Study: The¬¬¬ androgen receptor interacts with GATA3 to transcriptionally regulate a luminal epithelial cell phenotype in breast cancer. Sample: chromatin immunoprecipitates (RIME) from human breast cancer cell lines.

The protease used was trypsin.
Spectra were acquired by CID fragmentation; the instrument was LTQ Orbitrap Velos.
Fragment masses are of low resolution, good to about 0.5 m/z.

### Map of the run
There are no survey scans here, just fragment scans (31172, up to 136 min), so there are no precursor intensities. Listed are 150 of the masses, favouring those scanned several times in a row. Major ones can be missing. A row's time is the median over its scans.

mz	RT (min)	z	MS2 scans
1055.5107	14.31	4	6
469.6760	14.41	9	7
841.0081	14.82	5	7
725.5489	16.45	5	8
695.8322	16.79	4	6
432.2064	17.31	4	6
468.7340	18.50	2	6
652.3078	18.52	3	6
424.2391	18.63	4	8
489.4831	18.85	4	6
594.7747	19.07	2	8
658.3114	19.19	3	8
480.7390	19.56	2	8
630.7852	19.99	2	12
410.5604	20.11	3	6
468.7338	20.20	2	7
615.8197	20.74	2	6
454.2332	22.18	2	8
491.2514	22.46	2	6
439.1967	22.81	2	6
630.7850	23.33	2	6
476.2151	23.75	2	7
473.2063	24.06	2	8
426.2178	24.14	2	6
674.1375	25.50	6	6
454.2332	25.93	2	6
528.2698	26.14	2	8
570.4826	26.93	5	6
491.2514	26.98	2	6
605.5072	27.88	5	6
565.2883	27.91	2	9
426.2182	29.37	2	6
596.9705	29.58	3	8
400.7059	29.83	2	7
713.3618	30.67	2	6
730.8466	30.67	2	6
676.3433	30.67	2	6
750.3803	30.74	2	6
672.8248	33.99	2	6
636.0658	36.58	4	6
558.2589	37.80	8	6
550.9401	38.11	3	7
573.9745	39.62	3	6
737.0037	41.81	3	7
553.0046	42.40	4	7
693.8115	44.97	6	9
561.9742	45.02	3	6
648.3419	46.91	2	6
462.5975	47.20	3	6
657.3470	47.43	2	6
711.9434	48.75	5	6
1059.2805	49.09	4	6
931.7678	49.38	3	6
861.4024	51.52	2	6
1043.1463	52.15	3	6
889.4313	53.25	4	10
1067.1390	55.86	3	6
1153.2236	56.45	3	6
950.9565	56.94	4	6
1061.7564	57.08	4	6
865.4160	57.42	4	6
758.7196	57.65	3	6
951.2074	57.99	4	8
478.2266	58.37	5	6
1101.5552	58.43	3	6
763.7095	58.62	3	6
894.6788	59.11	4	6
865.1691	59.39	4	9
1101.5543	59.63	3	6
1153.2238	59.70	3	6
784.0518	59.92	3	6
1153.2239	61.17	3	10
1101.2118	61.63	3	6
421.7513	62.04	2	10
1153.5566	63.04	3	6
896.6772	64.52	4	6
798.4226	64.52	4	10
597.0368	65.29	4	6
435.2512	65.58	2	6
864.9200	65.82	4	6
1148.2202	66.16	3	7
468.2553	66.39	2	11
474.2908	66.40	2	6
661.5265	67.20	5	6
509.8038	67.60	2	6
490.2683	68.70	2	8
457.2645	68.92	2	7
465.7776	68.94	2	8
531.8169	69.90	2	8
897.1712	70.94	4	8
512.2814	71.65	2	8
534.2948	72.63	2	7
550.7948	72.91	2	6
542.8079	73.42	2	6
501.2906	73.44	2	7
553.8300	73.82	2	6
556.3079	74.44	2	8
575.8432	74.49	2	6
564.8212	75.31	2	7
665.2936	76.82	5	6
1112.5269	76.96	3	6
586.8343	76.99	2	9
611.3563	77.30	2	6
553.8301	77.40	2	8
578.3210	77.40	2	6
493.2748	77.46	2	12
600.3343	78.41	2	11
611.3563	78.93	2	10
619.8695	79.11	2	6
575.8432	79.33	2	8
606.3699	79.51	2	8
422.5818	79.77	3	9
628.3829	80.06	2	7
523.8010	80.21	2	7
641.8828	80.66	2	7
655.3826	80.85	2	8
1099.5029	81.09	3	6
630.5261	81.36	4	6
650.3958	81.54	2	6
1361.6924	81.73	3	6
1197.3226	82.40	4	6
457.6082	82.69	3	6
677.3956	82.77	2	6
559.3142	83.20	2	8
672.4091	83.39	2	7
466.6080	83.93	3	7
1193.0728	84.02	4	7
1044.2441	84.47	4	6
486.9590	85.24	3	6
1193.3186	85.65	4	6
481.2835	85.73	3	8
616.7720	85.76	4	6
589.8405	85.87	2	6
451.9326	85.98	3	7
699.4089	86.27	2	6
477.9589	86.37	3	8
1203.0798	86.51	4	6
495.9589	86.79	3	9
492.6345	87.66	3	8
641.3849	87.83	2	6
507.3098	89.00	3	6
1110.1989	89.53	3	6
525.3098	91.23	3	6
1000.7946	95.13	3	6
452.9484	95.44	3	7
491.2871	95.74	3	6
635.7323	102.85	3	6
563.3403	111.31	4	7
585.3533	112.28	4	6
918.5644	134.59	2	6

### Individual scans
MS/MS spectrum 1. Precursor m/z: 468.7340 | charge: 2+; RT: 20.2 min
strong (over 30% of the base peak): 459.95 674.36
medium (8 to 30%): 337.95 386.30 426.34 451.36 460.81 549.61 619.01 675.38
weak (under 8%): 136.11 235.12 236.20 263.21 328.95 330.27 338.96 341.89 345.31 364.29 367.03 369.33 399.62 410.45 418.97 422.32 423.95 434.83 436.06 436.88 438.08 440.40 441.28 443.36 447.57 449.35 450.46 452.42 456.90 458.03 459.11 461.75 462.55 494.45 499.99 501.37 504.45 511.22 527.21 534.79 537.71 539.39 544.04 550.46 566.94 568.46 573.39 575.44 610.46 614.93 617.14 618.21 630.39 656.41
Peak assignments: 369.33 y3 +PPR, 426.34 y4 +G, 573.39 y5 +M[Oxidation], 674.36 y6 +T, 337.95 y6(2+), 263.21 b2 +VY, 364.29 b3 +T, 511.22 b4 +M[Oxidation], 656.41 y6-18, 459.95 precursor-18(2+), 136.11 imm. Y, 675.38 y6 iso1
Ranking:
#1 VYTM[Oxidation]GPPR (prob. 0.99)

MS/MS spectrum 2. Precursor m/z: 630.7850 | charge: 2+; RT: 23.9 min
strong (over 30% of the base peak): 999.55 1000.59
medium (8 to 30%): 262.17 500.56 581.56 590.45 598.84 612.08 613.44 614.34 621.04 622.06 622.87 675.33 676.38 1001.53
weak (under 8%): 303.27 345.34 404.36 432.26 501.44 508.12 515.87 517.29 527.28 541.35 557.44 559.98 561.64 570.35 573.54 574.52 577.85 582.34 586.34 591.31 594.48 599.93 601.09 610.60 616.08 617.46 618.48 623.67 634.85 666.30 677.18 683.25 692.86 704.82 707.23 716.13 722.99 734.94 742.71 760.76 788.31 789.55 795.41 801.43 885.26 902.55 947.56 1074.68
Peak assignments: 303.27 y2 +QR, 432.26 y3 +E, 675.33 y5 +NE, 788.31 y6 +L, 902.55 y7 +N, 999.55 y8 +P, 500.56 y8(2+), 262.17 b2 +NM[Oxidation], 586.34 b5 +PNL, 683.25 b6-17, 1000.59 y8 iso1
Ranking:
#1 NM[Oxidation]PNLNEEQR (prob. 0.99)
Protein: Immunoglobulin G-binding protein A (spa, P38507, Staphylococcus aureus), a common contaminant

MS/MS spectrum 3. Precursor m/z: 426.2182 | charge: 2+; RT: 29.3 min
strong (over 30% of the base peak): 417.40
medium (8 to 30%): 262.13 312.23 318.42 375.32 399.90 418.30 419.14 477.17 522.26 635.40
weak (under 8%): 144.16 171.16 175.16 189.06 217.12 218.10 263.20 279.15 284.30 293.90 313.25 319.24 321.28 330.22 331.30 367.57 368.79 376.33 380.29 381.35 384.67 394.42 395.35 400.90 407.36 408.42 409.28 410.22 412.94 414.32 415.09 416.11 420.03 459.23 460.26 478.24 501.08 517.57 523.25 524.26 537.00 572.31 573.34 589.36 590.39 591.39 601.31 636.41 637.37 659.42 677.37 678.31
Peak assignments: 175.16 y1 +R, 262.13 y2 +S, 375.32 y3 +I, 522.26 y4 +M[Oxidation], 635.40 y5 +L, 318.42 y5(2+), 368.79 y6(2+) +T, 217.12 b2 +DT, 330.22 b3 +L, 477.17 b4 +M[Oxidation], 590.39 b5 +I, 677.37 b6 +S, 312.23 b3-18, 459.23 b4-18, 572.31 b5-18, 189.06 a2, 417.40 precursor-18(2+), 376.33 y3 iso1, 460.26 b4-18 iso1, 478.24 b4 iso1, 523.25 y4 iso1, 573.34 b5-18 iso1, 591.39 b5 iso1, 636.41 y5 iso1, 678.31 b6 iso1
Ranking:
#1 DTLM[Oxidation]ISR (prob. 0.99)

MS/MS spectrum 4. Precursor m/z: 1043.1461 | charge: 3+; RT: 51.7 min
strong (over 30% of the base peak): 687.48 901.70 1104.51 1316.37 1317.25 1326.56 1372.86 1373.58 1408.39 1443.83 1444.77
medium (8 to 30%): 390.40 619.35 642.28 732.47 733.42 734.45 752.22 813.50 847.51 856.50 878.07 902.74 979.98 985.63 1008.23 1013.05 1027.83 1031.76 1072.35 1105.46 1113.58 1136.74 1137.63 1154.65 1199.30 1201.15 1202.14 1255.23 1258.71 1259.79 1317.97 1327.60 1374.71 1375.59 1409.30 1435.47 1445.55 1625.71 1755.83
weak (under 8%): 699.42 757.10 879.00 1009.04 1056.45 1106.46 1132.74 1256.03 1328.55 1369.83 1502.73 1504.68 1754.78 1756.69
Peak assignments: 390.40 y4, 619.35 y7 +GGD, 732.47 y8 +L, 847.51 y9 +D, 1104.51 y12 +GSL, 1373.58 y15 +PGN[Deamidated], 687.48 y15(2+), 1502.73 y16 +E, 901.70 y19(2+) +PAM, 1008.23 y21(2+) +GR, 1072.35 y23(2+) +AG, 1136.74 y24(2+) +E, 1201.15 y25(2+) +E, 1258.71 y26(2+) +D, 1316.37 y27(2+) +D, 1372.86 y28(2+) +L, 1408.39 y29(2+) +A, 1443.83 y30(2+) +A, 856.50 b8, 985.63 b9 +E, 1056.45 b10 +A, 1113.58 b11 +G, 1326.56 b13 +GR, 1625.71 b16 +PAM, 813.50 b16(2+), 1754.78 b17 +E, 1255.23 b25(2+), 1369.83 b28(2+) +GGD, 699.42 a7, 752.22 y16(2+) or y24-18(3+), 878.07 b17(2+) or y27(3+), 733.42 y8 iso1, 1105.46 y12 iso1, 1327.60 b13 iso1, 1374.71 y15 iso1
Ranking:
#1 LQAALDDEEAGGRPAMEPGN[Deamidated]GSLDLGGDSAGR (prob. 0.90)
Protein: Heterogeneous nuclear ribonucleoprotein U (HNRNPU, Q00839)

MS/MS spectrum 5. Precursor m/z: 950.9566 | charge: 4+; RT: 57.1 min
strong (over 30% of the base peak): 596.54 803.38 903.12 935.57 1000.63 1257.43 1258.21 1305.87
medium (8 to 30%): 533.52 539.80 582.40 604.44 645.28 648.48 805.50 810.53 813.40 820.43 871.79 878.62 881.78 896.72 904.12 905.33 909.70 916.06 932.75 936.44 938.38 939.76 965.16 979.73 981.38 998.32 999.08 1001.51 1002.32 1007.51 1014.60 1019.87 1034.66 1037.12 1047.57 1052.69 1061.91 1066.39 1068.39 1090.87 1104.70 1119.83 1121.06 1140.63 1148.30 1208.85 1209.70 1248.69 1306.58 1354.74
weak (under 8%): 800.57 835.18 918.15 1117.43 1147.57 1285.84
Peak assignments: 810.53 y7, 1208.85 y22(2+), 1257.43 y23(2+) +P, 1305.87 y24(2+) +P, 903.12 y25(3+) +P, 935.57 y26(3+) +P, 1000.63 y28(3+) +PP, 803.38 b7, 596.54 b11(2+), 1117.43 b21(2+), 1147.57 b32(3+), 965.16 b18(2+) or b27(3+)
Ranking:
#1 YGPQYGHPPPPPPPPEYGPHADSPVLM[Oxidation]VYGLDQSK (prob. 0.85)
Protein: Heterogeneous nuclear ribonucleoprotein L (HNRNPL, P14866)

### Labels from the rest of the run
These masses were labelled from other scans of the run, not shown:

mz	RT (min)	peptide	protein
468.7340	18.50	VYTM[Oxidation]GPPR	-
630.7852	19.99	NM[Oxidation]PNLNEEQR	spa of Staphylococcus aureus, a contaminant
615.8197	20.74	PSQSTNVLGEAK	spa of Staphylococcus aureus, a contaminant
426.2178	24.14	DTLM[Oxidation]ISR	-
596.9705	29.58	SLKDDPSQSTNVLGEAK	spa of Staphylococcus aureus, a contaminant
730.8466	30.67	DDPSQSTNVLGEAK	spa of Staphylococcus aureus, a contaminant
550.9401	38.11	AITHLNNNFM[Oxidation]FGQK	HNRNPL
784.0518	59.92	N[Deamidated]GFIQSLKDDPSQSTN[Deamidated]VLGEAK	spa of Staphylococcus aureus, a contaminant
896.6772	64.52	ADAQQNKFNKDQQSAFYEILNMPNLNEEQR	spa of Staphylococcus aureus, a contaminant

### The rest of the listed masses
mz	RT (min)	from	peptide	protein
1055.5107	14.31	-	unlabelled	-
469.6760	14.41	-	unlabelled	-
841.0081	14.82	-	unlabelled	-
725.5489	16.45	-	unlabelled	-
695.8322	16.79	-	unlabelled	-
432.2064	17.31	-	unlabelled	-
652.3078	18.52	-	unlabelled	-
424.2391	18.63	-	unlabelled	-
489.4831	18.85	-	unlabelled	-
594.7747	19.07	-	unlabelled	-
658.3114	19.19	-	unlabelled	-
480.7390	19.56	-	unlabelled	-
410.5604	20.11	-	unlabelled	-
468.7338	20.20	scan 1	VYTM[Oxidation]GPPR	-
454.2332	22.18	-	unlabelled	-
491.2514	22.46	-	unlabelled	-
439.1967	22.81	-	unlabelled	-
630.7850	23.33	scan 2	NM[Oxidation]PNLNEEQR	spa of Staphylococcus aureus, a contaminant
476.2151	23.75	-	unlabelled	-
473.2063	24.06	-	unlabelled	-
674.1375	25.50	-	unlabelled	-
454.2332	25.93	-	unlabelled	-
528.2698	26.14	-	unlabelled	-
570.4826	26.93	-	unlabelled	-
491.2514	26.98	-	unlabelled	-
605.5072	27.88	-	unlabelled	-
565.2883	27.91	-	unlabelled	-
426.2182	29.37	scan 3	DTLM[Oxidation]ISR	-
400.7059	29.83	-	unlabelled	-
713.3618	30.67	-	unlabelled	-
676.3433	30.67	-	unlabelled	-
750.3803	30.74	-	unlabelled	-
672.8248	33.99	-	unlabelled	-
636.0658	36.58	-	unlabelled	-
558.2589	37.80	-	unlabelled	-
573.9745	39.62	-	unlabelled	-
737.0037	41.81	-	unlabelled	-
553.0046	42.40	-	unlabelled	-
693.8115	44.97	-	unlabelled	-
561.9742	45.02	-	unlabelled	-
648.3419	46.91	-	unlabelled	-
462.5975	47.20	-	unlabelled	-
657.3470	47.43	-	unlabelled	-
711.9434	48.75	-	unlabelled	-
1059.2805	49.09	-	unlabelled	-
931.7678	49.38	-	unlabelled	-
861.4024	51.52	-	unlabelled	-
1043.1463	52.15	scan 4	LQAALDDEEAGGRPAMEPGN[Deamidated]GSLDLGGDSAGR	HNRNPU
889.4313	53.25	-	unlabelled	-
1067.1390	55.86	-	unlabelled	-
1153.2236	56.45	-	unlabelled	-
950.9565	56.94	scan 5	YGPQYGHPPPPPPPPEYGPHADSPVLM[Oxidation]VYGLDQSK	HNRNPL
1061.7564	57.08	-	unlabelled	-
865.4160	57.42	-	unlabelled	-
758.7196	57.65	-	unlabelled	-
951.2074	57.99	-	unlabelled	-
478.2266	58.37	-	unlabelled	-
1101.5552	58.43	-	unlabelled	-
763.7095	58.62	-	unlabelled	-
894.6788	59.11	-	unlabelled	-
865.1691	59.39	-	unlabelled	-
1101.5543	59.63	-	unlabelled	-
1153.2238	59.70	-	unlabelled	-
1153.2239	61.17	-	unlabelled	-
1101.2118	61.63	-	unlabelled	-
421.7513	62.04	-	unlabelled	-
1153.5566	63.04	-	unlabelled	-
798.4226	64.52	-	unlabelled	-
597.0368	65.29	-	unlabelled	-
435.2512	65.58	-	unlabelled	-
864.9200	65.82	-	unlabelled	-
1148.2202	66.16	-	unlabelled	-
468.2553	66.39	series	likely an ethoxylated polymer, in a series 44.026 Da apart in neutral mass	-
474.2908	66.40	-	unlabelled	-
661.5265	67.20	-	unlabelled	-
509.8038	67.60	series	likely an ethoxylated polymer, in a series 44.026 Da apart in neutral mass	-
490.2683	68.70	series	likely an ethoxylated polymer, in a series 44.026 Da apart in neutral mass	-
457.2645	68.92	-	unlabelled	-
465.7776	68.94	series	likely an ethoxylated polymer, in a series 44.026 Da apart in neutral mass	-
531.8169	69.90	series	likely an ethoxylated polymer, in a series 44.026 Da apart in neutral mass	-
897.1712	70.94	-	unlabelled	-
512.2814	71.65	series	likely an ethoxylated polymer, in a series 44.026 Da apart in neutral mass	-
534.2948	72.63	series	likely an ethoxylated polymer, in a series 44.026 Da apart in neutral mass	-
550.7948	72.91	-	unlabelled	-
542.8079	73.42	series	likely an ethoxylated polymer, in a series 44.026 Da apart in neutral mass	-
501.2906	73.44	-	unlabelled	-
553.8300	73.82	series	likely an ethoxylated polymer, in a series 44.026 Da apart in neutral mass	-
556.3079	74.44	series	likely an ethoxylated polymer, in a series 44.026 Da apart in neutral mass	-
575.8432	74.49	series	likely an ethoxylated polymer, in a series 44.026 Da apart in neutral mass	-
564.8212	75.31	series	likely an ethoxylated polymer, in a series 44.026 Da apart in neutral mass	-
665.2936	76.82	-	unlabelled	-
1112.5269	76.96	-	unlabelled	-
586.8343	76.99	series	likely an ethoxylated polymer, in a series 44.026 Da apart in neutral mass	-
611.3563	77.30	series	likely an ethoxylated polymer, in a series 44.026 Da apart in neutral mass	-
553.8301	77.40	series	likely an ethoxylated polymer, in a series 44.026 Da apart in neutral mass	-
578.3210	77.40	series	likely an ethoxylated polymer, in a series 44.026 Da apart in neutral mass	-
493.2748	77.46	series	likely an ethoxylated polymer, in a series 44.026 Da apart in neutral mass	-
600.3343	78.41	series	likely an ethoxylated polymer, in a series 44.026 Da apart in neutral mass	-
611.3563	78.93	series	likely an ethoxylated polymer, in a series 44.026 Da apart in neutral mass	-
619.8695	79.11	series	likely an ethoxylated polymer, in a series 44.026 Da apart in neutral mass	-
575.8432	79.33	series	likely an ethoxylated polymer, in a series 44.026 Da apart in neutral mass	-
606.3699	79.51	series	likely an ethoxylated polymer, in a series 44.026 Da apart in neutral mass	-
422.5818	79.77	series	likely an ethoxylated polymer, in a series 44.026 Da apart in neutral mass	-
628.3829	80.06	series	likely an ethoxylated polymer, in a series 44.026 Da apart in neutral mass	-
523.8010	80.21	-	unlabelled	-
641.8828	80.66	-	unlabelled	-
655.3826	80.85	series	likely an ethoxylated polymer, in a series 44.026 Da apart in neutral mass	-
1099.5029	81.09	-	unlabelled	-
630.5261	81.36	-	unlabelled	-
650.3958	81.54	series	likely an ethoxylated polymer, in a series 44.026 Da apart in neutral mass	-
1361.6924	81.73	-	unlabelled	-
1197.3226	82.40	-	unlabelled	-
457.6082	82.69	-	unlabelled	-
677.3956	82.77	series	likely an ethoxylated polymer, in a series 44.026 Da apart in neutral mass	-
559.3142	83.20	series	likely an ethoxylated polymer, in a series 44.026 Da apart in neutral mass	-
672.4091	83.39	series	likely an ethoxylated polymer, in a series 44.026 Da apart in neutral mass	-
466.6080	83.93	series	likely an ethoxylated polymer, in a series 44.026 Da apart in neutral mass	-
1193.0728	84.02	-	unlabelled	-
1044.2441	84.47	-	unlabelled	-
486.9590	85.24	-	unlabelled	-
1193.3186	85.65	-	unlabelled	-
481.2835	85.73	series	likely an ethoxylated polymer, in a series 44.026 Da apart in neutral mass	-
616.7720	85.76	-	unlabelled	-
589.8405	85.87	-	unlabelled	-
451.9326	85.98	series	likely an ethoxylated polymer, in a series 44.026 Da apart in neutral mass	-
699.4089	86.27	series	likely an ethoxylated polymer, in a series 44.026 Da apart in neutral mass	-
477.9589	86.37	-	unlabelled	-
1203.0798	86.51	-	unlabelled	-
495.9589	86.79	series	likely an ethoxylated polymer, in a series 44.026 Da apart in neutral mass	-
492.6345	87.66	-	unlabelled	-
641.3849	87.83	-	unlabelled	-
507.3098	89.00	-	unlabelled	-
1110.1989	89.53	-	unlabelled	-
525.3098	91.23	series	likely an ethoxylated polymer, in a series 44.026 Da apart in neutral mass	-
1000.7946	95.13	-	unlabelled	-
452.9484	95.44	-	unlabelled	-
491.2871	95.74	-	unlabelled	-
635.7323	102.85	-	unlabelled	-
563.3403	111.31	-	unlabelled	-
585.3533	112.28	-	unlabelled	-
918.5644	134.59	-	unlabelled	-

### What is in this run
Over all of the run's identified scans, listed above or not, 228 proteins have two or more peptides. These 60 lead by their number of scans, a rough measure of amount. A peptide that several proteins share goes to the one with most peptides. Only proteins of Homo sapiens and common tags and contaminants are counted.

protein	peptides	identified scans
Immunoglobulin G-binding protein A (spa, P38507, Staphylococcus aureus), a common contaminant	126	847
Heterogeneous nuclear ribonucleoprotein L (HNRNPL, P14866)	30	130
Androgen receptor (AR, P10275)	31	106
Albumin (ALB, P02769, Bos taurus), a common contaminant	31	102
Heterogeneous nuclear ribonucleoproteins A2/B1 (HNRNPA2B1, P22626)	20	82
Keratin, type II cytoskeletal 1 (KRT1, P04264), a common contaminant	33	76
Keratin, type I cytoskeletal 10 (KRT10, P13645), a common contaminant	23	69
Prelamin-A/C (LMNA, P02545)	29	63
Serine protease 1 (PRSS1, P00760, Bos taurus), a common contaminant	19	63
Splicing factor, proline- and glutamine-rich (SFPQ, P23246)	26	62
ATP-dependent RNA helicase A (DHX9, Q08211)	25	58
Far upstream element-binding protein 2 (KHSRP, Q92945)	25	53
Non-POU domain-containing octamer-binding protein (NONO, Q15233)	20	53
Heterogeneous nuclear ribonucleoprotein K (HNRNPK, P61978)	20	50
Keratin, type I cytoskeletal 9 (KRT9, P35527), a common contaminant	19	44
Heterogeneous nuclear ribonucleoprotein U (HNRNPU, Q00839)	19	43
Heterogeneous nuclear ribonucleoprotein A1 (HNRNPA1, P09651)	17	43
Annexin A11 (ANXA11, P50995)	17	42
Keratin, type I cytoskeletal 19 (KRT19, P08727)	20	41
Heterogeneous nuclear ribonucleoprotein M (HNRNPM, P52272)	17	39
Heat shock protein HSP 90-alpha (HSP90AA1, P07900)	21	38
Heterogeneous nuclear ribonucleoprotein A3 (HNRNPA3, P51991)	17	38
Probable ATP-dependent RNA helicase DDX17 (DDX17, Q92841)	18	37
Heterogeneous nuclear ribonucleoprotein F (HNRNPF, P52597)	11	37
Poly [ADP-ribose] polymerase 1 (PARP1, P09874)	22	35
Nucleolar protein 56 (NOP56, O00567)	16	35
Transcription factor JunB (JUNB, P17275)	14	35
AT-rich interactive domain-containing protein 1A (ARID1A, O14497)	20	34
Matrin-3 (MATR3, P43243)	15	33
Nucleolin (NCL, P19338)	16	32
Polypyrimidine tract-binding protein 1 (PTBP1, P26599)	13	31
Ataxin-2-like protein (ATXN2L, Q8WWM7)	15	30
Keratin, type II cytoskeletal 8 (KRT8, P05787)	15	30
RNA-binding protein 14 (RBM14, Q96PK6)	14	30
Keratin, type II cytoskeletal 2 epidermal (KRT2, P35908), a common contaminant	17	29
Transcription intermediary factor 1-beta (TRIM28, Q13263)	16	29
Heterogeneous nuclear ribonucleoprotein R (HNRNPR, O43390)	14	29
Keratin, type I cytoskeletal 18 (KRT18, P05783)	17	28
Far upstream element-binding protein 1 (FUBP1, Q96AE4)	14	28
Coronin-1B (CORO1B, Q9BR76)	11	28
Cell cycle and apoptosis regulator protein 2 (CCAR2, Q8N163)	14	27
RNA-binding protein EWS (EWSR1, Q01844)	8	27
Probable ATP-dependent RNA helicase DDX5 (DDX5, P17844)	11	26
X-ray repair cross-complementing protein 6 (XRCC6, P12956)	12	25
Histone H2A type 1-D (H2AC7, P20671) (or a close relative)	11	25
RNA-binding protein FUS (FUS, P35637)	10	25
Heterogeneous nuclear ribonucleoprotein U-like protein 1 (HNRNPUL1, Q9BUJ2)	9	25
KH domain-containing, RNA-binding, signal transduction-associated protein 1 (KHDRBS1, Q07666)	11	24
Heterogeneous nuclear ribonucleoproteins C1/C2 (HNRNPC, P07910)	11	23
B-cell CLL/lymphoma 9 protein (BCL9, O00512)	11	22
ETS domain-containing transcription factor ERF (ERF, P50548)	11	22
YLP motif-containing protein 1 (YLPM1, P49750)	10	22
Glycogen [starch] synthase, muscle (GYS1, P13807)	12	20
Annexin A1 (ANXA1, P04083)	11	20
Paraspeckle component 1 (PSPC1, Q8WXF1)	10	19
Heat shock cognate 71 kDa protein (HSPA8, P11142)	10	18
RNA-binding protein 10 (RBM10, P98175)	9	18
Nucleolar protein 58 (NOP58, Q9Y2X3)	8	18
Heat shock protein HSP 90-beta (HSP90AB1, P08238)	10	17
Actin, cytoplasmic 2 (ACTG1, P63261) (or a close relative)	8	16